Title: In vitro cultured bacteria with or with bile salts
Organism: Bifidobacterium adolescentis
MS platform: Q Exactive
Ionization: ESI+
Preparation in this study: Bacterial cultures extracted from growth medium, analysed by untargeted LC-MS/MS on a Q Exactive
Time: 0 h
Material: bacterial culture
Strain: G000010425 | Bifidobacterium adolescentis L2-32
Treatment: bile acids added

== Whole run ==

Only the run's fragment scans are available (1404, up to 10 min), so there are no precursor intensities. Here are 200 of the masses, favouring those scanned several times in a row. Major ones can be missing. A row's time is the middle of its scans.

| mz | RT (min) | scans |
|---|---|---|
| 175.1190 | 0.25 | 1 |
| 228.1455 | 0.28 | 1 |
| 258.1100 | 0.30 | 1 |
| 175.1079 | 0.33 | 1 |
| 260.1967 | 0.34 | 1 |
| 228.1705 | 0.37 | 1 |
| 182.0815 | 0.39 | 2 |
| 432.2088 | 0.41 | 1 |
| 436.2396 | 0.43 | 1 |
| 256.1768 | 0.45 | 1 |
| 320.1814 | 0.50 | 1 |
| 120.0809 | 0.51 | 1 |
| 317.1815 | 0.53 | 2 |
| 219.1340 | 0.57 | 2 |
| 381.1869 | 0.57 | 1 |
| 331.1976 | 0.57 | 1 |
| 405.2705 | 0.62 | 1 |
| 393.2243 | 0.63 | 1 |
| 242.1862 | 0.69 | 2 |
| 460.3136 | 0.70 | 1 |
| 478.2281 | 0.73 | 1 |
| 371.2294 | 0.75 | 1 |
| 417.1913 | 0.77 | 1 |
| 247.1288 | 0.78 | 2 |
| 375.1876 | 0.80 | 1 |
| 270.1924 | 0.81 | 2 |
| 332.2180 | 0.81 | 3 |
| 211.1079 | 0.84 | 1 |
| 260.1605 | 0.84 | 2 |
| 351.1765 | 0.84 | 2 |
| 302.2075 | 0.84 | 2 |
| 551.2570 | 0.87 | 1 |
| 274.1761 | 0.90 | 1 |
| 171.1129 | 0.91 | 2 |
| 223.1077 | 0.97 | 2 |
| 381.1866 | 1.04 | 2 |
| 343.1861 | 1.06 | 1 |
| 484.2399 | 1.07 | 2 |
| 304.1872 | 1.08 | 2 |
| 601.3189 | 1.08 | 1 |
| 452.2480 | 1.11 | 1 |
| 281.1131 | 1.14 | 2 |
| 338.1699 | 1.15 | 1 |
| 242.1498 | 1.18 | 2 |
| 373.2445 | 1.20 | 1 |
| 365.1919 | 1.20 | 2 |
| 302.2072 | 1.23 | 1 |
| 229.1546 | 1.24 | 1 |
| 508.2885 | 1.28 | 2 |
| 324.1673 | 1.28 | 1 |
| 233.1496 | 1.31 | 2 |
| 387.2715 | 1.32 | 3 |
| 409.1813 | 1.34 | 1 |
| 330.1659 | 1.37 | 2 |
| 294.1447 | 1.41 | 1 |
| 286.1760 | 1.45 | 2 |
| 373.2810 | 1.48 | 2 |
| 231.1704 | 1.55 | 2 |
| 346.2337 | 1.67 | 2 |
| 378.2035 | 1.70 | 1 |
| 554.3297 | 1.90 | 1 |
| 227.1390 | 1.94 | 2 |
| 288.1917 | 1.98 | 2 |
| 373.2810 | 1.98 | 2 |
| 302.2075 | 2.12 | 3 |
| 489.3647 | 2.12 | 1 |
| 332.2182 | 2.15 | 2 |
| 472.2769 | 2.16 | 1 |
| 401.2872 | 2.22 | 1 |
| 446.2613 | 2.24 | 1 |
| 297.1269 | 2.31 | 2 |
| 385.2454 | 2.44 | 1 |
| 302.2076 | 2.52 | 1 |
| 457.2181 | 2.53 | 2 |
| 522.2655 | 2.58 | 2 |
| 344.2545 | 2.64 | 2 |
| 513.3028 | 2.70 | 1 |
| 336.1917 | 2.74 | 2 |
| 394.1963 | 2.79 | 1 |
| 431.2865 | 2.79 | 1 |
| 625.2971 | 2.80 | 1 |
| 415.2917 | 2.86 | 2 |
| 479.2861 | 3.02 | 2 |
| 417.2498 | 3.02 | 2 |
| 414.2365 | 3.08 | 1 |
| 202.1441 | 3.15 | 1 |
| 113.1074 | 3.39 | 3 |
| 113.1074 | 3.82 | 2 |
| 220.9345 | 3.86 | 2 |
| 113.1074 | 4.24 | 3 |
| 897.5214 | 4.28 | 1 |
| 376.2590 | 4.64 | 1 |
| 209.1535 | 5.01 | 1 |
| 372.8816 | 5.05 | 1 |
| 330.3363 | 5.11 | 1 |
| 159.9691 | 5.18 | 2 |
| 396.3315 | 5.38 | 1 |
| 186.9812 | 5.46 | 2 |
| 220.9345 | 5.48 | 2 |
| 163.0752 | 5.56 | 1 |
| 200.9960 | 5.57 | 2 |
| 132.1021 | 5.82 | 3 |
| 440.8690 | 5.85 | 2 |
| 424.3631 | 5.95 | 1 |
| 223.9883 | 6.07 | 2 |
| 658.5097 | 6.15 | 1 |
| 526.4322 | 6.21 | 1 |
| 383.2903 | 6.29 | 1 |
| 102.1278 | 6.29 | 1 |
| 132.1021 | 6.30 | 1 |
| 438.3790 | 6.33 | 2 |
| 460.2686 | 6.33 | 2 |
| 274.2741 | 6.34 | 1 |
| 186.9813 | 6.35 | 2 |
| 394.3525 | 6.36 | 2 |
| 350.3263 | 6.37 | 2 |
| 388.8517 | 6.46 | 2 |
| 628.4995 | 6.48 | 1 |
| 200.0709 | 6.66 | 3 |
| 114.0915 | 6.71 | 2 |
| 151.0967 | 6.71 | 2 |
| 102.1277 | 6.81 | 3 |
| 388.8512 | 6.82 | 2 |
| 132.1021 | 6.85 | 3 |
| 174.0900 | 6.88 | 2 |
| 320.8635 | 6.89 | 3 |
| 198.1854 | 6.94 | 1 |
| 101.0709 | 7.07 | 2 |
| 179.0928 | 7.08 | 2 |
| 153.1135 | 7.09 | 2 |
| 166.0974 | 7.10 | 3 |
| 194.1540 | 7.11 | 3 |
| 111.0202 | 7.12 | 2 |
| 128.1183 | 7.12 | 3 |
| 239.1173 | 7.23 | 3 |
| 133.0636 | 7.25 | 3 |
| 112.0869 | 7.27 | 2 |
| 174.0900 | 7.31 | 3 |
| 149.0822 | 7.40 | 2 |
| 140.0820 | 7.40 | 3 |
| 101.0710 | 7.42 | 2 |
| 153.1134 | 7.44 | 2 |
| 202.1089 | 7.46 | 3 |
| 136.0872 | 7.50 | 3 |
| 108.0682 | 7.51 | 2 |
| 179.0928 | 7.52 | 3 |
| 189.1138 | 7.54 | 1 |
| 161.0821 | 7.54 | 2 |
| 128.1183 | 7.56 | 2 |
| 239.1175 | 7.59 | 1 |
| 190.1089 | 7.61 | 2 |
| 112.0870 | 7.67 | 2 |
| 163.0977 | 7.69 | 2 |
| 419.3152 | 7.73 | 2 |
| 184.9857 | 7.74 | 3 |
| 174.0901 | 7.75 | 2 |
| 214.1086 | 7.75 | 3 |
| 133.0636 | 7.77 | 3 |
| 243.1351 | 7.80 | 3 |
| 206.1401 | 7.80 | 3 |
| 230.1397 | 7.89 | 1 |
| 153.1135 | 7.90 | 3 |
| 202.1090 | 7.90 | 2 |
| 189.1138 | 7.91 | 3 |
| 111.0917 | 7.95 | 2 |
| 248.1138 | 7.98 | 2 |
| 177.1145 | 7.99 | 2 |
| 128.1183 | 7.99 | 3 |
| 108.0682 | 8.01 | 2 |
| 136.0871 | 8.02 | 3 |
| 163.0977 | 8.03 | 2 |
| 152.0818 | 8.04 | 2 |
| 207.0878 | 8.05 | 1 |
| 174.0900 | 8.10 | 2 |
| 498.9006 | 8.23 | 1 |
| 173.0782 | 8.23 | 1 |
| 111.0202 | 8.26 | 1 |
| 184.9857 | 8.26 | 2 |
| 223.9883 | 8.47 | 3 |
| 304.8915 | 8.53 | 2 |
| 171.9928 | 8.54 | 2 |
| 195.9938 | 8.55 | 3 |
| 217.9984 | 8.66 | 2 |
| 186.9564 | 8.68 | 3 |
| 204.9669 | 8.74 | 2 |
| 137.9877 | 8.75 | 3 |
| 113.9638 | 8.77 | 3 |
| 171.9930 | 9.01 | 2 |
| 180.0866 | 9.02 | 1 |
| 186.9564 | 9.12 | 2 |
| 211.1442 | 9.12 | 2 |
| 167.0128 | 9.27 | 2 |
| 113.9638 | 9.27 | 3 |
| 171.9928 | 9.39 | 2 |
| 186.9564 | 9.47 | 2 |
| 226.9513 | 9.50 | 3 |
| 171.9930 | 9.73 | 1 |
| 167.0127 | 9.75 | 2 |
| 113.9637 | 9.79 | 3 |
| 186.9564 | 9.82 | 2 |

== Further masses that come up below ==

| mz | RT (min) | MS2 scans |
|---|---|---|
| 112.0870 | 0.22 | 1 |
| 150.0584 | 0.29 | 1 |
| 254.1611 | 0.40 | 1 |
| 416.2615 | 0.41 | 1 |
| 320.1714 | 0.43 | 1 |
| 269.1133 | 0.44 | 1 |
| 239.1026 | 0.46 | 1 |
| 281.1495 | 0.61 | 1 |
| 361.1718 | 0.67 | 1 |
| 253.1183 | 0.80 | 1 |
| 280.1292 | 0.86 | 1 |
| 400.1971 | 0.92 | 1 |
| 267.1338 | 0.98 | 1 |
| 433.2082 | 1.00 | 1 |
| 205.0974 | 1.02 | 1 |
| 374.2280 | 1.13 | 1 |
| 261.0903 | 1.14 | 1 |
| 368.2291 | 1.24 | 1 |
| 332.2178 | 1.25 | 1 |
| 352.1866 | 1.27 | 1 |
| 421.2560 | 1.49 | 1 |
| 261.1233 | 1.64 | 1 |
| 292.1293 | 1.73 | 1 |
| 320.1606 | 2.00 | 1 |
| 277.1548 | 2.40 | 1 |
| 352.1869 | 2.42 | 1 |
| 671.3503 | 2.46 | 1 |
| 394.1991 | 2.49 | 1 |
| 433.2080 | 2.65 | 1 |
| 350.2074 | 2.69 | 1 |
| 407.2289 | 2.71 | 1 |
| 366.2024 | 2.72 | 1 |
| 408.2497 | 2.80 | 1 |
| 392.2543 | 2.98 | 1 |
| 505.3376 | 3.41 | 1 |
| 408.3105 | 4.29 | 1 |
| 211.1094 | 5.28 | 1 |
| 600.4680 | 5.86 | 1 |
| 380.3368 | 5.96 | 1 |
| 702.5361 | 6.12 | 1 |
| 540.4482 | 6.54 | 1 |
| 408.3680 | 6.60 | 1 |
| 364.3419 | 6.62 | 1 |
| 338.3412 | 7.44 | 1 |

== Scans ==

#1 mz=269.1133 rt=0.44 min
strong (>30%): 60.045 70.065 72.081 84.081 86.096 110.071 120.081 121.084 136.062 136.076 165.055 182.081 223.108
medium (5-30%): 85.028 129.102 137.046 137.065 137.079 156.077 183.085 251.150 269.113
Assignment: [M+H]+ of C12H16N2O5; a weak lead is Ser-Tyr, NC(CO)C(=O)NC(Cc1ccc(O)cc1)C(=O)O or something close to it. Confidence 0.55. Class: Carboxylic acids and derivatives.
Assigned peaks:
- 269.113 C12H17N2O5+ (precursor)
- 223.108 C11H15N2O3+ loss of CH2O2
- 182.081 C9H12NO3+ loss of C3H5NO2
- 165.055 C9H9O3+
- 136.076 C8H10NO+
- 129.102 C6H13N2O+
- 120.081 C8H10N+
- 86.096 C5H12N+
- 85.028 C4H5O2+
- 84.081 C5H10N+
- 72.081 C4H10N+
- 70.065 C4H8N+
- 60.045 C2H6NO+

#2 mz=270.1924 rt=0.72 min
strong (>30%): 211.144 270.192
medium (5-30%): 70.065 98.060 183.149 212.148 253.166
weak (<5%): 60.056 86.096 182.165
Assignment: [M+H]+ of C12H23N5O2; a weak lead is cyclo(L-Leu-Arg), CC(C)CC1NC(=O)C(CCCNC(=N)N)NC1=O or something close to it. Confidence 0.51. Class: Carboxylic acids and derivatives.
Structure candidates for C12H23N5O2 [M+H]+, most likely first:
- cyclo(L-Leu-Arg), CC(C)CC1NC(=O)C(CCCNC(=N)N)NC1=O: 36%
- CCC(C)C1NC(=O)C(CCCNC(=N)N)NC1=O (in silico): 8%
- none of these: 56%
Assigned peaks:
- 270.192 C12H24N5O2+ (precursor)
- 253.166 C12H21N4O2+ loss of NH3
- 211.144 C11H19N2O2+ loss of CH5N3
- 183.149 C10H19N2O+ loss of C2H5N3O
- 182.165 C10H20N3+ loss of C2H4N2O2
- 98.060 C5H8NO+
- 86.096 C5H12N+
- 70.065 C4H8N+

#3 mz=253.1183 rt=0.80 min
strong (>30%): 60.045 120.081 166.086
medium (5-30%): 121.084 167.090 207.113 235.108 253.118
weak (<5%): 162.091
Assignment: C12H16N2O4, seen as [M+H]+. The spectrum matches Ser-phe, OCC(N)C(=O)NC(Cc1ccccc1)C(=O)O (MSI level 2). Compound class: Carboxylic acids and derivatives.
Assigned peaks:
- 253.118 C12H17N2O4+ (precursor)
- 235.108 C12H15N2O3+ loss of H2O
- 207.113 C11H15N2O2+ loss of CH2O2
- 166.086 C9H12NO2+ from *NC(Cc1ccccc1)C(=O)O
- 162.091 C10H12NO+ loss of C2H5NO3
- 120.081 C8H10N+ phenylalanine immonium
- 60.045 C2H6NO+

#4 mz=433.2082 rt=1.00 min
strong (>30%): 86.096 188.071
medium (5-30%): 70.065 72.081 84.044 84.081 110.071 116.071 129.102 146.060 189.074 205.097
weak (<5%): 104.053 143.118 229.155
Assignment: [M+H]+ of C21H28N4O6; a weak lead is CCC(C)C(N)C(=O)NC(CC(=O)O)C(=O)NC(Cc1c[nH]c2ccccc12)C(=O)O or something close to it. Confidence 0.52.
Assigned peaks:
- 229.155 C11H21N2O3+
- 205.097 C11H13N2O2+
- 188.071 C11H10NO2+
- 146.060 C9H8NO+
- 143.118 C7H15N2O+
- 129.102 C6H13N2O+
- 116.071 C5H10NO2+
- 110.071 C5H8N3+
- 86.096 C5H12N+
- 84.081 C5H10N+
- 84.044 C4H6NO+
- 72.081 C4H10N+
- 70.065 C4H8N+

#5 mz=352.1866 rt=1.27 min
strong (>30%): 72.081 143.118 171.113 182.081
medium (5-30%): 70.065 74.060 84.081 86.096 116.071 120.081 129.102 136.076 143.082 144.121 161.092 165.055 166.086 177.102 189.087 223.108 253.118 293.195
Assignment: [M+H]+ of C17H25N3O5; a weak lead is Ala-Val-Tyr, CC(N)C(=O)NC(C(=O)NC(Cc1ccc(O)cc1)C(=O)O)C(C)C or something close to it. Confidence 0.50. Class: Polypeptides.
Assigned peaks:
- 253.118 C12H17N2O4+ loss of C5H9NO
- 223.108 C11H15N2O3+
- 189.087 C7H13N2O4+
- 182.081 C9H12NO3+
- 177.102 C10H13N2O+
- 171.113 C8H15N2O2+
- 166.086 C9H12NO2+
- 165.055 C9H9O3+
- 161.092 C6H13N2O3+
- 143.118 C7H15N2O+
- 143.082 C6H11N2O2+
- 136.076 C8H10NO+
- 129.102 C6H13N2O+
- 120.081 C8H10N+
- 116.071 C5H10NO2+
- 86.096 C5H12N+
- 84.081 C5H10N+
- 74.060 C3H8NO+
- 72.081 C4H10N+
- 70.065 C4H8N+

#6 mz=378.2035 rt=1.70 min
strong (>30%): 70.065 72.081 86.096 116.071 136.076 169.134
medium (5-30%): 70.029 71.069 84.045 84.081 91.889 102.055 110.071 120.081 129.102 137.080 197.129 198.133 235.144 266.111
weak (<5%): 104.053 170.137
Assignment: [M+H]+ of C19H27N3O5; a weak lead is Val-Tyr-Pro, CC(C)C(N)C(=O)NC(Cc1ccc(O)cc1)C(=O)N1CCCC1C(=O)O or something close to it. Confidence 0.52. Class: Carboxylic acids and derivatives.
Structure candidates for C19H27N3O5 [M+H]+, most likely first:
- Val-Tyr-Pro, CC(C)C(N)C(=O)NC(Cc1ccc(O)cc1)C(=O)N1CCCC1C(=O)O: 25%
- Tyr-Val-Pro, CC(C)C(NC(=O)C(N)Cc1ccc(O)cc1)C(=O)N1CCCC1C(=O)O: 21%
- none of these: 54%
Assigned peaks:
- 235.144 C13H19N2O2+
- 197.129 C10H17N2O2+
- 169.134 C9H17N2O+
- 136.076 C8H10NO+
- 129.102 C6H13N2O+
- 120.081 C8H10N+
- 116.071 C5H10NO2+
- 110.071 C5H8N3+
- 102.055 C4H8NO2+
- 86.096 C5H12N+
- 84.081 C5H10N+
- 84.045 C4H6NO+
- 72.081 C4H10N+
- 70.065 C4H8N+
- 70.029 C3H4NO+

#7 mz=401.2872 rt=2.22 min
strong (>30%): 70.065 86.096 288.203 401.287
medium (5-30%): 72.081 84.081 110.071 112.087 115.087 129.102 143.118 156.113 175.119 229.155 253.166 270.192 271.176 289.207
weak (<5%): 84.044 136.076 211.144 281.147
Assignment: [M+H]+ of C18H36N6O4; a weak lead is Ile-Arg-Leu, CCC(C)C(N)C(=O)NC(CCCN=C(N)N)C(=O)NC(CC(C)C)C(=O)O or something close to it. Confidence 0.52.
Assigned peaks:
- 401.287 C18H37N6O4+ (precursor)
- 288.203 C12H26N5O3+
- 271.176 C12H23N4O3+
- 270.192 C12H24N5O2+
- 253.166 C12H21N4O2+
- 229.155 C11H21N2O3+
- 211.144 C11H19N2O2+
- 175.119 C6H15N4O2+
- 156.113 C7H14N3O+
- 143.118 C7H15N2O+
- 136.076 C8H10NO+
- 129.102 C6H13N2O+
- 115.087 C5H11N2O+
- 112.087 C5H10N3+
- 110.071 C5H8N3+
- 86.096 C5H12N+
- 84.081 C5H10N+
- 84.044 C4H6NO+
- 72.081 C4H10N+
- 70.065 C4H8N+

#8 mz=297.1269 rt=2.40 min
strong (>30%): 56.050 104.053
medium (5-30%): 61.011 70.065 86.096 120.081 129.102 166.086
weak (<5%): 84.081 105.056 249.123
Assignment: [M+H]+ of H-Met-Phe-OH (C14H20N2O3S); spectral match. CSCCC(N)C(=O)NC(Cc1ccccc1)C(=O)O.
Assigned peaks:
- 249.123 C13H17N2O3+ loss of CH4S
- 166.086 C9H12NO2+ from *NC(Cc1ccccc1)C(=O)O
- 120.081 C8H10N+ phenylalanine immonium
- 104.053 C4H10NS+ from *C(N)CCSC
- 86.096 C5H12N+
- 84.081 C5H10N+
- 70.065 C4H8N+
- 61.011 C2H5S+
- 56.050 C3H6N+

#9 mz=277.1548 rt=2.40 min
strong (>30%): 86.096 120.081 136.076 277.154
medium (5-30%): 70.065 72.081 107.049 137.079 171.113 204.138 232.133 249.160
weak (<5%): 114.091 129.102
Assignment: [M+H]+ of C15H20N2O3. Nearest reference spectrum Cyclo(Tyr-Leu), CC(C)CC1NC(=O)C(Cc2ccc(O)cc2)NC1=O; the fit is partial, so an isomer is as likely. Belongs to Carboxylic acids and derivatives.
Assigned peaks:
- 277.154 C15H21N2O3+ (precursor)
- 249.160 C14H21N2O2+ loss of CO
- 232.133 C14H18NO2+ loss of CH3NO
- 204.138 C13H18NO+ loss of C2H3NO2
- 171.113 C8H15N2O2+
- 136.076 C8H10NO+
- 114.091 C6H12NO+
- 107.049 C7H7O+
- 86.096 C5H12N+

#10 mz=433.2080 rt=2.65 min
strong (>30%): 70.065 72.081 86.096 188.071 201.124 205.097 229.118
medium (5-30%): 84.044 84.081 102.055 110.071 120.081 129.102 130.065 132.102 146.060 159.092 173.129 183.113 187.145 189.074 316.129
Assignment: [M+H]+ of C21H28N4O6; a weak lead is CC(C)C(N)C(=O)NC(CCC(=O)O)C(=O)NC(Cc1c[nH]c2ccccc12)C(=O)O or something close to it. Confidence 0.52. Class: Polypeptides.
Structure candidates for C21H28N4O6 [M+H]+, most likely first:
- CC(C)C(N)C(=O)NC(CCC(=O)O)C(=O)NC(Cc1c[nH]c2ccccc12)C(=O)O: 34%
- CC(C)C(NC(=O)C(N)CCC(=O)O)C(=O)NC(Cc1c[nH]c2ccccc12)C(=O)O: 7%
- none of these: 59%
Assigned peaks:
- 316.129 C16H18N3O4+
- 229.118 C10H17N2O4+
- 205.097 C11H13N2O2+
- 201.124 C9H17N2O3+
- 188.071 C11H10NO2+
- 187.145 C9H19N2O2+
- 183.113 C9H15N2O2+
- 173.129 C8H17N2O2+
- 159.092 C10H11N2+
- 146.060 C9H8NO+
- 132.102 C6H14NO2+
- 130.065 C9H8N+
- 129.102 C6H13N2O+
- 120.081 C8H10N+
- 110.071 C5H8N3+
- 102.055 C4H8NO2+
- 86.096 C5H12N+
- 84.081 C5H10N+
- 84.044 C4H6NO+
- 72.081 C4H10N+
- 70.065 C4H8N+

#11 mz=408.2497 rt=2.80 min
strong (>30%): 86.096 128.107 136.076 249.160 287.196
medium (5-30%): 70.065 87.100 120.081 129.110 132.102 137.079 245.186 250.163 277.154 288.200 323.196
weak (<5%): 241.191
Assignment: [M+H]+ of C21H33N3O5; a weak lead is Tyr-Leu-Ile, CCC(C)C(NC(=O)C(CC(C)C)NC(=O)C(N)Cc1ccc(O)cc1)C(=O)O or something close to it. Confidence 0.51.
Assigned peaks:
- 323.196 C17H27N2O4+ loss of C4H7NO
- 287.196 C14H27N2O4+
- 277.154 C15H21N2O3+
- 249.160 C14H21N2O2+
- 245.186 C12H25N2O3+
- 241.191 C13H25N2O2+
- 136.076 C8H10NO+
- 132.102 C6H14NO2+
- 128.107 C7H14NO+
- 120.081 C8H10N+
- 86.096 C5H12N+
- 70.065 C4H8N+

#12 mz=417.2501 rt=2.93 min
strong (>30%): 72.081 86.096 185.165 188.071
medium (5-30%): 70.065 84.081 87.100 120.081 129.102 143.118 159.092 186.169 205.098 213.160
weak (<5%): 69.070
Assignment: [M+H]+ of C22H32N4O4; a weak lead is CCC(C)C(N)C(=O)NC(C(=O)NC(Cc1c[nH]c2ccccc12)C(=O)O)C(C)C or something close to it. Confidence 0.53. Class: Polypeptides.
Structure candidates for C22H32N4O4 [M+H]+, most likely first:
- CCC(C)C(N)C(=O)NC(C(=O)NC(Cc1c[nH]c2ccccc12)C(=O)O)C(C)C: 15%
- CCC(C)C(NC(=O)C(N)C(C)C)C(=O)NC(Cc1c[nH]c2ccccc12)C(=O)O: 8%
- CC(C)CC(N)C(=O)NC(C(=O)NC(Cc1c[nH]c2ccccc12)C(=O)O)C(C)C: 8%
- none of these: 69%
Assigned peaks:
- 213.160 C11H21N2O2+
- 205.098 C11H13N2O2+
- 188.071 C11H10NO2+
- 185.165 C10H21N2O+
- 159.092 C10H11N2+
- 143.118 C7H15N2O+
- 129.102 C6H13N2O+
- 120.081 C8H10N+
- 86.096 C5H12N+
- 84.081 C5H10N+
- 72.081 C4H10N+
- 70.065 C4H8N+
- 69.070 C5H9+

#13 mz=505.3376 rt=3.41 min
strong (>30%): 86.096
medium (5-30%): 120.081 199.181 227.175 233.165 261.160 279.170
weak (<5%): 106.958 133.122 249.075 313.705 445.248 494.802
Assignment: [M+H]+ of C27H44N4O5; a weak lead is CC(C)CC(N)C(=O)NC(CC(C)C)C(=O)NC(CC(C)C)C(=O)NC(Cc1ccccc1)C(=O)O or something close to it. Confidence 0.52. Class: Polypeptides.
Structure candidates for C27H44N4O5 [M+H]+, most likely first:
- CC(C)CC(N)C(=O)NC(CC(C)C)C(=O)NC(CC(C)C)C(=O)NC(Cc1ccccc1)C(=O)O: 15%
- CCC(C)C(N)C(=O)NC(C(=O)NC(C(=O)NC(Cc1ccccc1)C(=O)O)C(C)CC)C(C)CC: 6%
- none of these: 79%
Assigned peaks:
- 279.170 C15H23N2O3+
- 261.160 C15H21N2O2+
- 233.165 C14H21N2O+
- 227.175 C12H23N2O2+
- 199.181 C11H23N2O+
- 133.122 C7H17O2+
- 120.081 C8H10N+
- 86.096 C5H12N+

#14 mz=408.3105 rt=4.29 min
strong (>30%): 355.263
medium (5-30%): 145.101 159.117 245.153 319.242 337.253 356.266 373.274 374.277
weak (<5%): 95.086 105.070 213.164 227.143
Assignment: [M+NH4]+ of C24H38O4; a weak lead is 7alpha-hydroxy-3-oxo-5beta-cholan-24-oate, CC(CCC(=O)O)C1CCC2C3C(O)CC4CC(=O)CCC4(C)C3CCC12C or something close to it. Confidence 0.68. Class: Steroids and steroid derivatives.
Assigned peaks:
- 373.274 C24H37O3+ loss of H2O + NH3
- 355.263 C24H35O2+ loss of 2 H2O + NH3
- 337.253 C24H33O+
- 319.242 C24H31+
- 213.164 C16H21+
- 159.117 C12H15+
- 145.101 C11H13+
- 105.070 C8H9+
- 95.086 C7H11+

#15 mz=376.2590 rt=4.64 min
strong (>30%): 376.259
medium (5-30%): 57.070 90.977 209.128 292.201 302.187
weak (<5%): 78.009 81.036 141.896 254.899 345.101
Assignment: [M+H]+ of C21H33N3O3; best candidate, uncertain: CC(C)(C)C(=O)Nc1cc(NC(=O)C(C)(C)C)cc(NC(=O)C(C)(C)C)c1. Confidence 0.65.
Structure candidates for C21H33N3O3 [M+H]+, most likely first:
- CC(C)(C)C(=O)Nc1cc(NC(=O)C(C)(C)C)cc(NC(=O)C(C)(C)C)c1: 65%
- none of these: 35%
Assigned peaks:
- 376.259 C21H34N3O3+ (precursor)
- 302.187 C17H24N3O2+ loss of C4H10O
- 209.128 C11H17N2O2+
- 78.009 C3N3+
- 57.070 C4H9+

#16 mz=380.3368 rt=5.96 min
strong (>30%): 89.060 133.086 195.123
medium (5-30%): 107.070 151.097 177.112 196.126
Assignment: [M+NH4]+ of C20H42O5; a weak lead is 3,6,9,12-Tetraoxatetracosan-1-ol, CCCCCCCCCCCCOCCOCCOCCOCCO or something close to it. Confidence 0.69. Class: Organooxygen compounds.
Assigned peaks:
- 195.123 C8H19O5+
- 151.097 C6H15O4+
- 107.070 C4H11O3+

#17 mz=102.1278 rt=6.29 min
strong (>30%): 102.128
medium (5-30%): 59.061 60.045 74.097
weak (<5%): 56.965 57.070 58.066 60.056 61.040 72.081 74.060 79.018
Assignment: Likely Triethylamine, CCN(CC)CC (C6H15N, [M+H]+).

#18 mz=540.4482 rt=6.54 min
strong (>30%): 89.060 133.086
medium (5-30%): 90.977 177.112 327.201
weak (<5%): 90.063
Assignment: [M+NH4]+ of C28H58O8; a weak lead is CCCCCCCCCCCCCCOCCOCCOCCOCCOCCOCCOCCO or something close to it. Confidence 0.59. Class: Organooxygen compounds.
Assigned peaks:
- 327.201 C14H31O8+

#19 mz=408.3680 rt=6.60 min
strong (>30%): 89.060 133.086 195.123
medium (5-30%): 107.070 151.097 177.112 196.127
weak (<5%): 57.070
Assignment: [M+NH4]+ of C22H46O5; a weak lead is 2-[2-[2-(2-tetradecoxyethoxy)ethoxy]ethoxy]ethanol, CCCCCCCCCCCCCCOCCOCCOCCOCCO or something close to it. Confidence 0.64. Class: Organooxygen compounds.
Assigned peaks:
- 195.123 C8H19O5+
- 151.097 C6H15O4+
- 107.070 C4H11O3+
- 57.070 C4H9+

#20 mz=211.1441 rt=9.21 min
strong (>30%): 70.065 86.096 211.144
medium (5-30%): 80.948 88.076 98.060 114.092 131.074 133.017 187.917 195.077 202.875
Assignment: [M+H]+ of C11H18N2O2; a weak lead is Cyclo(proline-leucine), CC(C)CC1NC(=O)C2CCCN2C1=O or something close to it. Confidence 0.62. Class: Carboxylic acids and derivatives.
Assigned peaks:
- 211.144 C11H19N2O2+ (precursor)
- 131.074 C9H9N+•
- 114.092 C6H12NO+ loss of C5H7NO
- 98.060 C5H8NO+
- 88.076 C4H10NO+
- 86.096 C5H12N+
- 70.065 C4H8N+

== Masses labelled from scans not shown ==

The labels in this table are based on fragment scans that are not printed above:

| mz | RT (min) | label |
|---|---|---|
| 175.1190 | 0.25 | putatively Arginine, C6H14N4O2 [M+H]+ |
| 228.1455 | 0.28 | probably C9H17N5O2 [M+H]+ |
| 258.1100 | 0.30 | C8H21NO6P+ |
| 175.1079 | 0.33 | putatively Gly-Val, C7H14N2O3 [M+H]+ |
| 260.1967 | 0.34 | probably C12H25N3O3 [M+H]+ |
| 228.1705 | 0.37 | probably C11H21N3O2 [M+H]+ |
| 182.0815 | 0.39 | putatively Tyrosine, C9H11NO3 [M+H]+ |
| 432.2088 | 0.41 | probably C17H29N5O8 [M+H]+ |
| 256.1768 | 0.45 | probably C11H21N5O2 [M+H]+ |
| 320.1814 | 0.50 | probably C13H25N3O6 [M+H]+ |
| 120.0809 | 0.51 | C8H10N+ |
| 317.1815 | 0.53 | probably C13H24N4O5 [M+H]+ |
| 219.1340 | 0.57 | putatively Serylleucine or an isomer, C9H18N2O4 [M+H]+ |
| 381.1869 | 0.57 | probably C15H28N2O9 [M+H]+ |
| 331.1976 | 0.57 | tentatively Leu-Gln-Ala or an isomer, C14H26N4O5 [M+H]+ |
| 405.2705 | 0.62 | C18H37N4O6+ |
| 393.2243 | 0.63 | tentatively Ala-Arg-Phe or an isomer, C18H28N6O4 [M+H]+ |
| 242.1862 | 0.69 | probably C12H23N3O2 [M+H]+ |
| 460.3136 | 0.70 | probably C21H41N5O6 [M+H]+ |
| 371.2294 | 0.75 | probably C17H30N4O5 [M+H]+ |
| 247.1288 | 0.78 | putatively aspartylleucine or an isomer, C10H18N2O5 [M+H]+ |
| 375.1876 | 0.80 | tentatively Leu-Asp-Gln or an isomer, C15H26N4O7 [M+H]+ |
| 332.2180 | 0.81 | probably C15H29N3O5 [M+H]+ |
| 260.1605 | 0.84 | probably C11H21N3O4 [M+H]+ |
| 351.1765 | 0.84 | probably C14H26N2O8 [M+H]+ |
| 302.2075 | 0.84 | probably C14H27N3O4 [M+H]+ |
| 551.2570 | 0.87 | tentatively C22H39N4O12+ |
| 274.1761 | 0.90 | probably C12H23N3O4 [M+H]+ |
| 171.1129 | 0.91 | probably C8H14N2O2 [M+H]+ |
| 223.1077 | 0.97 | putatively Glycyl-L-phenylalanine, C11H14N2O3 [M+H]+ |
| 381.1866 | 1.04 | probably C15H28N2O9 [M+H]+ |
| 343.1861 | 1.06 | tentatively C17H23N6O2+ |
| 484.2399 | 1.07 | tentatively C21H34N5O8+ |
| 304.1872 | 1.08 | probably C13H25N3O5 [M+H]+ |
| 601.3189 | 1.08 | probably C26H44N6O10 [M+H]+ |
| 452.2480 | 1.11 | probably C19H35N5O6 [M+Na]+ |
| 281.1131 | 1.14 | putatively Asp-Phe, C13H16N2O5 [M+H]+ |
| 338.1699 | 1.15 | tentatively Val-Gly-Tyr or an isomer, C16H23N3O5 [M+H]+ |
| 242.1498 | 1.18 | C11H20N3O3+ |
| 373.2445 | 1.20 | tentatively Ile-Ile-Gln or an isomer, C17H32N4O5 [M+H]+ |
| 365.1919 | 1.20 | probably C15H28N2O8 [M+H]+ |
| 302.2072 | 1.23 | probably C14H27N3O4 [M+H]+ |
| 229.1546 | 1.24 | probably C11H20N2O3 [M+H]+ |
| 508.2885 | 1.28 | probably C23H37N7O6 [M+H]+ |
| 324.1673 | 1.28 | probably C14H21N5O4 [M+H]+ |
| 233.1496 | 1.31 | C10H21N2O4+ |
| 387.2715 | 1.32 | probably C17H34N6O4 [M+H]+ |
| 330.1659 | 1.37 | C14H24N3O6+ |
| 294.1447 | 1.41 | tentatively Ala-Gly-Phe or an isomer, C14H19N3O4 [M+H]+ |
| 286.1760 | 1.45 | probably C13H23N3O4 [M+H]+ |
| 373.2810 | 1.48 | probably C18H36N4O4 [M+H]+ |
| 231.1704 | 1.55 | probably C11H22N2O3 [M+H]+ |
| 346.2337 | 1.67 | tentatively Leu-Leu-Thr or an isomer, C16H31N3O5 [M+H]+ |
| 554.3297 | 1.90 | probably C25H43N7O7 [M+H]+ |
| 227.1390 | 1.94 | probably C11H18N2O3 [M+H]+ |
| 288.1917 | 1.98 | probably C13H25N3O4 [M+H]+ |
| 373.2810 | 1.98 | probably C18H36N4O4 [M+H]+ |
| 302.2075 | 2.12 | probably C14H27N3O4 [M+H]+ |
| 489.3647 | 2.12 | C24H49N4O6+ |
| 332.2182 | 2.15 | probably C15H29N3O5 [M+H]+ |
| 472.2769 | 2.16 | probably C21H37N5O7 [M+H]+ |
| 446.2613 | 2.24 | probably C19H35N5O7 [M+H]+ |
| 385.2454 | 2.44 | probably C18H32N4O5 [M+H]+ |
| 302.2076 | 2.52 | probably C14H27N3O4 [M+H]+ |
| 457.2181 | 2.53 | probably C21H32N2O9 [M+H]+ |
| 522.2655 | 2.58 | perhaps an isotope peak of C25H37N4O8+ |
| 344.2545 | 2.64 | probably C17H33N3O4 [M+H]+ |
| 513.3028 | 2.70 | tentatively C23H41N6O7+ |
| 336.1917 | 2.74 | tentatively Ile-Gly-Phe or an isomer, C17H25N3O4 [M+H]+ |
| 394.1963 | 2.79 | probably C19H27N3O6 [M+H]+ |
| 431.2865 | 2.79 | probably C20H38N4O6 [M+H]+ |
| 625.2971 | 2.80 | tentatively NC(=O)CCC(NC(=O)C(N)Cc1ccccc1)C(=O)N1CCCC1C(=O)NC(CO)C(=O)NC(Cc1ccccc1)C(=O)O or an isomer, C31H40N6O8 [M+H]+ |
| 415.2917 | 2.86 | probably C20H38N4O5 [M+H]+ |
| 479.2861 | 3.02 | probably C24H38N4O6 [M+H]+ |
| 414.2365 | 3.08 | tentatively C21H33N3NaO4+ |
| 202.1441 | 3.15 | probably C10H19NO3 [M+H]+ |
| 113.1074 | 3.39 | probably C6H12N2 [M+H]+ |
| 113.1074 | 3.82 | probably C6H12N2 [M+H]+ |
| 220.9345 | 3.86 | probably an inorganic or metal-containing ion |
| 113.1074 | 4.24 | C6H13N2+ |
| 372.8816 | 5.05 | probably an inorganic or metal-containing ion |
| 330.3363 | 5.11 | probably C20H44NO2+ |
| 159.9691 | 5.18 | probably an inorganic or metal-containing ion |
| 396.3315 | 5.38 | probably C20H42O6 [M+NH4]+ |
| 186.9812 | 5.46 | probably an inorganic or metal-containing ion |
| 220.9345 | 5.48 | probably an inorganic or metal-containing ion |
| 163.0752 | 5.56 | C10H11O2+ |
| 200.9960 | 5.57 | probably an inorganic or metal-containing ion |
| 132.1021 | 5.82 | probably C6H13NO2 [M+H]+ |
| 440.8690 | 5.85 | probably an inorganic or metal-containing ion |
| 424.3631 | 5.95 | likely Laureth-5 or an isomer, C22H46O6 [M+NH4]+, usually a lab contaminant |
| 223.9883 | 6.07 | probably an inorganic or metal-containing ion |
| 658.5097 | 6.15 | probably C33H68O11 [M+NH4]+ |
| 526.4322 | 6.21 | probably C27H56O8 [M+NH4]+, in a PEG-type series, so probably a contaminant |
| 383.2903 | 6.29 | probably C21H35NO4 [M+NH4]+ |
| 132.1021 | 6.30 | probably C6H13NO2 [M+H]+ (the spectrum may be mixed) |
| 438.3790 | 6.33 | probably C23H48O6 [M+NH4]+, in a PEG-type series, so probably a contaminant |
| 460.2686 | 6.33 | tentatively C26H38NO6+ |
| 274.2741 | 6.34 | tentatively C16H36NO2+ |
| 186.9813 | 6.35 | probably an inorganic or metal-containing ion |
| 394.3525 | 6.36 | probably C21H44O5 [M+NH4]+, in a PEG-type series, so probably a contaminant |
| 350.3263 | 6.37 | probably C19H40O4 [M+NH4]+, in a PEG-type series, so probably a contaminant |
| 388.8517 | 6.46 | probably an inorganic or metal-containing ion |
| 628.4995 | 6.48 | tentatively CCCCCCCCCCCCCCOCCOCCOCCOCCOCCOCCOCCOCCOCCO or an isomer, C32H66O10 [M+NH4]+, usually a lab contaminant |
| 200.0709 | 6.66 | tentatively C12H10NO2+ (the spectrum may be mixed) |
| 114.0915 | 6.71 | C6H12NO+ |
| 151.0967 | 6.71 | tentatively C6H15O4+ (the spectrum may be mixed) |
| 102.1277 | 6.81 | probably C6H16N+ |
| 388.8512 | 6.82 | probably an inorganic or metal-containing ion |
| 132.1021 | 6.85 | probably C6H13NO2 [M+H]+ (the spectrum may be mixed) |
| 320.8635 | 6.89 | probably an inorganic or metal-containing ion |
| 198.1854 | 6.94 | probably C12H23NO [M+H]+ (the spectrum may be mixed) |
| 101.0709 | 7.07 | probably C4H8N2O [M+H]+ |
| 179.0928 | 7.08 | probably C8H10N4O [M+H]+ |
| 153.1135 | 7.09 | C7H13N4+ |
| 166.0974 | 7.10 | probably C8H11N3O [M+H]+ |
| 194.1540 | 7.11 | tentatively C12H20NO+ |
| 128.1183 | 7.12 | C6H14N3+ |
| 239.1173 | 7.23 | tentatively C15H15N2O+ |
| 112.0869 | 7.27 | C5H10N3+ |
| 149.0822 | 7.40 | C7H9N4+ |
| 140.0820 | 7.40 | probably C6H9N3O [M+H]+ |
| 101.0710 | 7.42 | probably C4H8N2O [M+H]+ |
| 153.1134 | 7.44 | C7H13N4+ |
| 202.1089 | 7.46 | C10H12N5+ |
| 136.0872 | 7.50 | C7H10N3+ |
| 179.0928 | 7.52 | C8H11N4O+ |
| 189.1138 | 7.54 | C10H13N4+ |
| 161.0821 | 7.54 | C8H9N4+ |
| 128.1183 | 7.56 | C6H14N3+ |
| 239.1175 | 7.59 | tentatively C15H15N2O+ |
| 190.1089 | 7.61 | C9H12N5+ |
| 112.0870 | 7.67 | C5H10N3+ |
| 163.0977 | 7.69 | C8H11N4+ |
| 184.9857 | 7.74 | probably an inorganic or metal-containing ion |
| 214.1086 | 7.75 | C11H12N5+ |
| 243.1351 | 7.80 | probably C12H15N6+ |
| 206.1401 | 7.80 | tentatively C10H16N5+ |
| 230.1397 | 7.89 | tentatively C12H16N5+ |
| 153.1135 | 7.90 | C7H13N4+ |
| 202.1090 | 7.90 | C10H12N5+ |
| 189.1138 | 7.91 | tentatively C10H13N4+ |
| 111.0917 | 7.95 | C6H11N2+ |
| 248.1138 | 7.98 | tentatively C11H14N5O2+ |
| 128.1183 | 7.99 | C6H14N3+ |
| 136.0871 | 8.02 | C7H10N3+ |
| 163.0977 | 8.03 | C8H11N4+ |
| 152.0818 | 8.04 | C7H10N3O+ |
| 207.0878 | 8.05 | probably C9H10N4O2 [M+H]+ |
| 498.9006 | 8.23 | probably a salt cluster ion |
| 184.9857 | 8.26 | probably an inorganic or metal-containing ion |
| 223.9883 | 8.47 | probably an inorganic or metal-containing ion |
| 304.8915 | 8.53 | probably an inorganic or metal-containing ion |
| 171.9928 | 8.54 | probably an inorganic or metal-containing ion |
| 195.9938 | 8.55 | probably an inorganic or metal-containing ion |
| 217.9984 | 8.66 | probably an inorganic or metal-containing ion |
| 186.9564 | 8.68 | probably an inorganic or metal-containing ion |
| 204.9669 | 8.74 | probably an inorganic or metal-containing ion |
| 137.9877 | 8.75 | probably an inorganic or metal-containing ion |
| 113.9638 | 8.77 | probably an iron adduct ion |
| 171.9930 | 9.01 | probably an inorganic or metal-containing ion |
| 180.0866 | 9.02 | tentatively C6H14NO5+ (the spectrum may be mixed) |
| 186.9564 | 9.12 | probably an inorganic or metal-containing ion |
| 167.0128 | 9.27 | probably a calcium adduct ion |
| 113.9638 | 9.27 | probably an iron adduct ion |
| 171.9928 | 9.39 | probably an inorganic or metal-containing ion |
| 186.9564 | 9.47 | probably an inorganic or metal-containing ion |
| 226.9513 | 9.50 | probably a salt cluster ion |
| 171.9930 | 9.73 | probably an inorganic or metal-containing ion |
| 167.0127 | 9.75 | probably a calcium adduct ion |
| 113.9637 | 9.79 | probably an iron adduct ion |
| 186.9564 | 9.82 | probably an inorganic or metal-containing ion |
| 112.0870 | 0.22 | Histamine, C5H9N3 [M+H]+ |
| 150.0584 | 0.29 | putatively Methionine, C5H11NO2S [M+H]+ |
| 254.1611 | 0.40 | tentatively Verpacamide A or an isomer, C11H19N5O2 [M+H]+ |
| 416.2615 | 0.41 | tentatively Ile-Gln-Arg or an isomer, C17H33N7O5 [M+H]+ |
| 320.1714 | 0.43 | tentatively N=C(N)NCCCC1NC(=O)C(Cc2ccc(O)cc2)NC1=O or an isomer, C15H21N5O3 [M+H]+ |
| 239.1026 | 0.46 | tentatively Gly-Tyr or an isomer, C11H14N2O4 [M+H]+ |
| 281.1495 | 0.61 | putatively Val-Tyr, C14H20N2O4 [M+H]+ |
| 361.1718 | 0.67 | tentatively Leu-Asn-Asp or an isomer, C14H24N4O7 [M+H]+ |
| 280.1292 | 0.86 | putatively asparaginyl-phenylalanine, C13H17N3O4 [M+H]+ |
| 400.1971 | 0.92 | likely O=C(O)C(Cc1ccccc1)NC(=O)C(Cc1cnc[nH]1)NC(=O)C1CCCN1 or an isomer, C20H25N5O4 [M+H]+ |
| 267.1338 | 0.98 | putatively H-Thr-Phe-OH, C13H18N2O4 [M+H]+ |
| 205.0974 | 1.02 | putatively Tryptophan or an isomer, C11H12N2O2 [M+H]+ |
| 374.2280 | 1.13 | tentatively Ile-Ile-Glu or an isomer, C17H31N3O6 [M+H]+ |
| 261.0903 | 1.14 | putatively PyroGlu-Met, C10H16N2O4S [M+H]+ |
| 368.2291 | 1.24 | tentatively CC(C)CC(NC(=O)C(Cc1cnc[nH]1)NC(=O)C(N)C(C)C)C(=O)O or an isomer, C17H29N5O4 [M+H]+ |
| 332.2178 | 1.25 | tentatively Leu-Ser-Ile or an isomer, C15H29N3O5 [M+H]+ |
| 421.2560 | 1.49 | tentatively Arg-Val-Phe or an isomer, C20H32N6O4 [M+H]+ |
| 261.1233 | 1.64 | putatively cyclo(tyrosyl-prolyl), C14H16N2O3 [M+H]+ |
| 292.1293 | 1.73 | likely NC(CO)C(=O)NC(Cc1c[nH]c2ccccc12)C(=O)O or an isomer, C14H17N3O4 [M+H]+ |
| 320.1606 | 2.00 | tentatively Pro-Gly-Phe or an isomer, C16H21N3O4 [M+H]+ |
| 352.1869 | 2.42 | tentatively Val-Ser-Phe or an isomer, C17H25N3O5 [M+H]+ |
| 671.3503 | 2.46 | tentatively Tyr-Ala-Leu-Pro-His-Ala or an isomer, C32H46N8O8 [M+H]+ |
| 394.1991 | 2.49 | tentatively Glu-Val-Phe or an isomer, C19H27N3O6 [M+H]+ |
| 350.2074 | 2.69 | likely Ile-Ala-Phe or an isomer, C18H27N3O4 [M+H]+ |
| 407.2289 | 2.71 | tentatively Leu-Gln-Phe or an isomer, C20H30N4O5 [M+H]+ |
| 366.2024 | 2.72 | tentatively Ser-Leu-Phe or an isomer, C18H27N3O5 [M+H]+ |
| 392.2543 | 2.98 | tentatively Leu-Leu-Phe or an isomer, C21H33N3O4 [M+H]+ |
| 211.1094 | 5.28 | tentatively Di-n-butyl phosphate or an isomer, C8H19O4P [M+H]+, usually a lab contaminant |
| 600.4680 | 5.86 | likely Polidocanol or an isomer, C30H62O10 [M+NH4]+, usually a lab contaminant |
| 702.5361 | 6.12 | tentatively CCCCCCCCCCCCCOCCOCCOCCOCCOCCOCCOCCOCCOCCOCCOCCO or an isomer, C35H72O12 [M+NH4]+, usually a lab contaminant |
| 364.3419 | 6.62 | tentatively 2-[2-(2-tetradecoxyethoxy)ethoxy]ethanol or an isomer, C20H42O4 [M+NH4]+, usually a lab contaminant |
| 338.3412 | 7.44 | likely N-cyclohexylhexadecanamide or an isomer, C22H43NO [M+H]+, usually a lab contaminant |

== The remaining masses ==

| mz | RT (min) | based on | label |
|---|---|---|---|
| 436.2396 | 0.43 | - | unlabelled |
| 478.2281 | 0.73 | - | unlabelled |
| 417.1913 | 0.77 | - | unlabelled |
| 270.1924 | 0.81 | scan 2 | tentatively cyclo(L-Leu-Arg) or an isomer, C12H23N5O2 [M+H]+ |
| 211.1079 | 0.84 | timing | probably [M+H-2H2O]+ of the molecule that gives 247.1288 (putatively aspartylleucine or an isomer) |
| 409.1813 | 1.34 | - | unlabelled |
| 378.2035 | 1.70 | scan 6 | tentatively Val-Tyr-Pro or an isomer, C19H27N3O5 [M+H]+ |
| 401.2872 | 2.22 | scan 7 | tentatively Ile-Arg-Leu or an isomer, C18H36N6O4 [M+H]+ |
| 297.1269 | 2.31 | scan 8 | putatively H-Met-Phe-OH, C14H20N2O3S [M+H]+ |
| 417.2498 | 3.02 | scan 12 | tentatively CCC(C)C(N)C(=O)NC(C(=O)NC(Cc1c[nH]c2ccccc12)C(=O)O)C(C)C or an isomer, C22H32N4O4 [M+H]+ |
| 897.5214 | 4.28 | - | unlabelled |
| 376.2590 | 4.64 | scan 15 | tentatively CC(C)(C)C(=O)Nc1cc(NC(=O)C(C)(C)C)cc(NC(=O)C(C)(C)C)c1, C21H33N3O3 [M+H]+, usually a lab contaminant |
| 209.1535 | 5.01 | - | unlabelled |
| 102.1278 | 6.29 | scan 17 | likely Triethylamine, C6H15N [M+H]+, usually a lab contaminant |
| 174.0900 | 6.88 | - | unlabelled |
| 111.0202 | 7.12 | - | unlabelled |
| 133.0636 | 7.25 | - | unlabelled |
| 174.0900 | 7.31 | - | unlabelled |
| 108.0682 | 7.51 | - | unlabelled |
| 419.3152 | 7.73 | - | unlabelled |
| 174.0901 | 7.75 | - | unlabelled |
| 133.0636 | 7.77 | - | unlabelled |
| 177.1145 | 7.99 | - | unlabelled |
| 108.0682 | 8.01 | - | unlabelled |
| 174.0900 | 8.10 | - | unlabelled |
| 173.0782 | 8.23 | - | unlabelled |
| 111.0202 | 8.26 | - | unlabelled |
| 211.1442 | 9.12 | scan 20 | tentatively Cyclo(proline-leucine) or an isomer, C11H18N2O2 [M+H]+ |
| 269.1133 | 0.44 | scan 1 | tentatively Ser-Tyr or an isomer, C12H16N2O5 [M+H]+ |
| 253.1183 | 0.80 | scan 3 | putatively Ser-phe, C12H16N2O4 [M+H]+ |
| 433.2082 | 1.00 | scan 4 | tentatively CCC(C)C(N)C(=O)NC(CC(=O)O)C(=O)NC(Cc1c[nH]c2ccccc12)C(=O)O or an isomer, C21H28N4O6 [M+H]+ |
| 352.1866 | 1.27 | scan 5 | tentatively Ala-Val-Tyr or an isomer, C17H25N3O5 [M+H]+ |
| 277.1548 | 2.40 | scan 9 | tentatively Cyclo(Tyr-Leu) or an isomer, C15H20N2O3 [M+H]+ |
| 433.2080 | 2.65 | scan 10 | tentatively CC(C)C(N)C(=O)NC(CCC(=O)O)C(=O)NC(Cc1c[nH]c2ccccc12)C(=O)O or an isomer, C21H28N4O6 [M+H]+ |
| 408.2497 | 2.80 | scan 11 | tentatively Tyr-Leu-Ile or an isomer, C21H33N3O5 [M+H]+ |
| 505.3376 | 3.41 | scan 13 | tentatively CC(C)CC(N)C(=O)NC(CC(C)C)C(=O)NC(CC(C)C)C(=O)NC(Cc1ccccc1)C(=O)O or an isomer, C27H44N4O5 [M+H]+ |
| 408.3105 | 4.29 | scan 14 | tentatively 7alpha-hydroxy-3-oxo-5beta-cholan-24-oate or an isomer, C24H38O4 [M+NH4]+ |
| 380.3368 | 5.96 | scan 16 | tentatively 3,6,9,12-Tetraoxatetracosan-1-ol or an isomer, C20H42O5 [M+NH4]+, usually a lab contaminant |
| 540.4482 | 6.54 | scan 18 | tentatively CCCCCCCCCCCCCCOCCOCCOCCOCCOCCOCCOCCO or an isomer, C28H58O8 [M+NH4]+, usually a lab contaminant |
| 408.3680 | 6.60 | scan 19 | tentatively 2-[2-[2-(2-tetradecoxyethoxy)ethoxy]ethoxy]ethanol or an isomer, C22H46O5 [M+NH4]+, usually a lab contaminant |

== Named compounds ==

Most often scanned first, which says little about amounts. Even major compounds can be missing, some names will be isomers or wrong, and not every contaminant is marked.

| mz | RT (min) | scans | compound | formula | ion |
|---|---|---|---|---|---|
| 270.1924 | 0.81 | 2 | tentatively cyclo(L-Leu-Arg) or an isomer | C12H23N5O2 | [M+H]+ |
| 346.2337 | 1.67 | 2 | tentatively Leu-Leu-Thr or an isomer | C16H31N3O5 | [M+H]+ |
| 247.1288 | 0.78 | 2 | putatively aspartylleucine or an isomer | C10H18N2O5 | [M+H]+ |
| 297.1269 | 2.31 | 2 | putatively H-Met-Phe-OH | C14H20N2O3S | [M+H]+ |
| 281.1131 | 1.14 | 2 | putatively Asp-Phe | C13H16N2O5 | [M+H]+ |
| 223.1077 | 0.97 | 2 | putatively Glycyl-L-phenylalanine | C11H14N2O3 | [M+H]+ |
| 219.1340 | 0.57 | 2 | putatively Serylleucine or an isomer | C9H18N2O4 | [M+H]+ |
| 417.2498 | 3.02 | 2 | tentatively CCC(C)C(N)C(=O)NC(C(=O)NC(Cc1c[nH]c2ccccc12)C(=O)O)C(C)C or an isomer | C22H32N4O4 | [M+H]+ |
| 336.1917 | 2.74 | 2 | tentatively Ile-Gly-Phe or an isomer | C17H25N3O4 | [M+H]+ |
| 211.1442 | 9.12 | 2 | tentatively Cyclo(proline-leucine) or an isomer | C11H18N2O2 | [M+H]+ |
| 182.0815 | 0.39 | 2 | putatively Tyrosine | C9H11NO3 | [M+H]+ |
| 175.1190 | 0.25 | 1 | putatively Arginine | C6H14N4O2 | [M+H]+ |
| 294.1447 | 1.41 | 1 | tentatively Ala-Gly-Phe or an isomer | C14H19N3O4 | [M+H]+ |
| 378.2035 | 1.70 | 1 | tentatively Val-Tyr-Pro or an isomer | C19H27N3O5 | [M+H]+ |
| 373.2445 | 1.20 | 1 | tentatively Ile-Ile-Gln or an isomer | C17H32N4O5 | [M+H]+ |
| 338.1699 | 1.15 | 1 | tentatively Val-Gly-Tyr or an isomer | C16H23N3O5 | [M+H]+ |
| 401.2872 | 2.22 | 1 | tentatively Ile-Arg-Leu or an isomer | C18H36N6O4 | [M+H]+ |
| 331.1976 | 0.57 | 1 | tentatively Leu-Gln-Ala or an isomer | C14H26N4O5 | [M+H]+ |
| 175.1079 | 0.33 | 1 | putatively Gly-Val | C7H14N2O3 | [M+H]+ |
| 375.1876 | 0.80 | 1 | tentatively Leu-Asp-Gln or an isomer | C15H26N4O7 | [M+H]+ |
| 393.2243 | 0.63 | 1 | tentatively Ala-Arg-Phe or an isomer | C18H28N6O4 | [M+H]+ |
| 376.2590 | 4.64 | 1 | tentatively CC(C)(C)C(=O)Nc1cc(NC(=O)C(C)(C)C)cc(NC(=O)C(C)(C)C)c1, usually a lab contaminant | C21H33N3O3 | [M+H]+ |
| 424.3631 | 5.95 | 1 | likely Laureth-5 or an isomer, usually a lab contaminant | C22H46O6 | [M+NH4]+ |
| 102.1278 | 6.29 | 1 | likely Triethylamine, usually a lab contaminant | C6H15N | [M+H]+ |
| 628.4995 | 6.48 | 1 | tentatively CCCCCCCCCCCCCCOCCOCCOCCOCCOCCOCCOCCOCCOCCO or an isomer, usually a lab contaminant | C32H66O10 | [M+NH4]+ |
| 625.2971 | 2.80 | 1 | tentatively NC(=O)CCC(NC(=O)C(N)Cc1ccccc1)C(=O)N1CCCC1C(=O)NC(CO)C(=O)NC(Cc1ccccc1)C(=O)O or an isomer | C31H40N6O8 | [M+H]+ |
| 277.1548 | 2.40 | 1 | tentatively Cyclo(Tyr-Leu) or an isomer | C15H20N2O3 | [M+H]+ |
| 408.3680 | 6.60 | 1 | tentatively 2-[2-[2-(2-tetradecoxyethoxy)ethoxy]ethoxy]ethanol or an isomer, usually a lab contaminant | C22H46O5 | [M+NH4]+ |
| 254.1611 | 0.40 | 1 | tentatively Verpacamide A or an isomer | C11H19N5O2 | [M+H]+ |
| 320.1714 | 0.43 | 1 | tentatively N=C(N)NCCCC1NC(=O)C(Cc2ccc(O)cc2)NC1=O or an isomer | C15H21N5O3 | [M+H]+ |
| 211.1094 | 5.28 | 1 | tentatively Di-n-butyl phosphate or an isomer, usually a lab contaminant | C8H19O4P | [M+H]+ |
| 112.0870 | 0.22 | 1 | Histamine | C5H9N3 | [M+H]+ |
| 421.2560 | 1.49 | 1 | tentatively Arg-Val-Phe or an isomer | C20H32N6O4 | [M+H]+ |
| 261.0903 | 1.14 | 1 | putatively PyroGlu-Met | C10H16N2O4S | [M+H]+ |
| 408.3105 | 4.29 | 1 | tentatively 7alpha-hydroxy-3-oxo-5beta-cholan-24-oate or an isomer | C24H38O4 | [M+NH4]+ |
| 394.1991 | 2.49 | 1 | tentatively Glu-Val-Phe or an isomer | C19H27N3O6 | [M+H]+ |
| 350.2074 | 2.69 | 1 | likely Ile-Ala-Phe or an isomer | C18H27N3O4 | [M+H]+ |
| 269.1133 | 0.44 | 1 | tentatively Ser-Tyr or an isomer | C12H16N2O5 | [M+H]+ |
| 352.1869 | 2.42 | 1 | tentatively Val-Ser-Phe or an isomer | C17H25N3O5 | [M+H]+ |
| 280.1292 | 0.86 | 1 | putatively asparaginyl-phenylalanine | C13H17N3O4 | [M+H]+ |
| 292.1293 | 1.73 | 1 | likely NC(CO)C(=O)NC(Cc1c[nH]c2ccccc12)C(=O)O or an isomer | C14H17N3O4 | [M+H]+ |
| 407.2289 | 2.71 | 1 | tentatively Leu-Gln-Phe or an isomer | C20H30N4O5 | [M+H]+ |
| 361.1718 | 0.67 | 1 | tentatively Leu-Asn-Asp or an isomer | C14H24N4O7 | [M+H]+ |
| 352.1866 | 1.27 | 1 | tentatively Ala-Val-Tyr or an isomer | C17H25N3O5 | [M+H]+ |
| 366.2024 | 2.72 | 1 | tentatively Ser-Leu-Phe or an isomer | C18H27N3O5 | [M+H]+ |
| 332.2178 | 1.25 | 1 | tentatively Leu-Ser-Ile or an isomer | C15H29N3O5 | [M+H]+ |
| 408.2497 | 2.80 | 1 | tentatively Tyr-Leu-Ile or an isomer | C21H33N3O5 | [M+H]+ |
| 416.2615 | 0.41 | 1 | tentatively Ile-Gln-Arg or an isomer | C17H33N7O5 | [M+H]+ |
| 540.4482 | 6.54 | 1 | tentatively CCCCCCCCCCCCCCOCCOCCOCCOCCOCCOCCOCCO or an isomer, usually a lab contaminant | C28H58O8 | [M+NH4]+ |
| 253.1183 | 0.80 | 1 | putatively Ser-phe | C12H16N2O4 | [M+H]+ |
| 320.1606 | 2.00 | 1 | tentatively Pro-Gly-Phe or an isomer | C16H21N3O4 | [M+H]+ |
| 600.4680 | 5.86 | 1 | likely Polidocanol or an isomer, usually a lab contaminant | C30H62O10 | [M+NH4]+ |
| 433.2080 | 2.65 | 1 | tentatively CC(C)C(N)C(=O)NC(CCC(=O)O)C(=O)NC(Cc1c[nH]c2ccccc12)C(=O)O or an isomer | C21H28N4O6 | [M+H]+ |
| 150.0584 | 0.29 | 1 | putatively Methionine | C5H11NO2S | [M+H]+ |
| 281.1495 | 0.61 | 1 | putatively Val-Tyr | C14H20N2O4 | [M+H]+ |
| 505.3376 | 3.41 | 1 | tentatively CC(C)CC(N)C(=O)NC(CC(C)C)C(=O)NC(CC(C)C)C(=O)NC(Cc1ccccc1)C(=O)O or an isomer | C27H44N4O5 | [M+H]+ |
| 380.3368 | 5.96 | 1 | tentatively 3,6,9,12-Tetraoxatetracosan-1-ol or an isomer, usually a lab contaminant | C20H42O5 | [M+NH4]+ |
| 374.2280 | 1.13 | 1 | tentatively Ile-Ile-Glu or an isomer | C17H31N3O6 | [M+H]+ |
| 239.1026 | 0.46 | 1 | tentatively Gly-Tyr or an isomer | C11H14N2O4 | [M+H]+ |
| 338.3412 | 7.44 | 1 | likely N-cyclohexylhexadecanamide or an isomer, usually a lab contaminant | C22H43NO | [M+H]+ |
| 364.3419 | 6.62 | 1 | tentatively 2-[2-(2-tetradecoxyethoxy)ethoxy]ethanol or an isomer, usually a lab contaminant | C20H42O4 | [M+NH4]+ |
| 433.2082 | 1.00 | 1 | tentatively CCC(C)C(N)C(=O)NC(CC(=O)O)C(=O)NC(Cc1c[nH]c2ccccc12)C(=O)O or an isomer | C21H28N4O6 | [M+H]+ |
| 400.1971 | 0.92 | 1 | likely O=C(O)C(Cc1ccccc1)NC(=O)C(Cc1cnc[nH]1)NC(=O)C1CCCN1 or an isomer | C20H25N5O4 | [M+H]+ |
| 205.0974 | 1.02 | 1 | putatively Tryptophan or an isomer | C11H12N2O2 | [M+H]+ |
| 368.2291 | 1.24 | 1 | tentatively CC(C)CC(NC(=O)C(Cc1cnc[nH]1)NC(=O)C(N)C(C)C)C(=O)O or an isomer | C17H29N5O4 | [M+H]+ |
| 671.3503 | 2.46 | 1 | tentatively Tyr-Ala-Leu-Pro-His-Ala or an isomer | C32H46N8O8 | [M+H]+ |
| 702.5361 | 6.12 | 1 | tentatively CCCCCCCCCCCCCOCCOCCOCCOCCOCCOCCOCCOCCOCCOCCOCCO or an isomer, usually a lab contaminant | C35H72O12 | [M+NH4]+ |
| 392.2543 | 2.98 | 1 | tentatively Leu-Leu-Phe or an isomer | C21H33N3O4 | [M+H]+ |
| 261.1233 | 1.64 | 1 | putatively cyclo(tyrosyl-prolyl) | C14H16N2O3 | [M+H]+ |
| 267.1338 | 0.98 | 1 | putatively H-Thr-Phe-OH | C13H18N2O4 | [M+H]+ |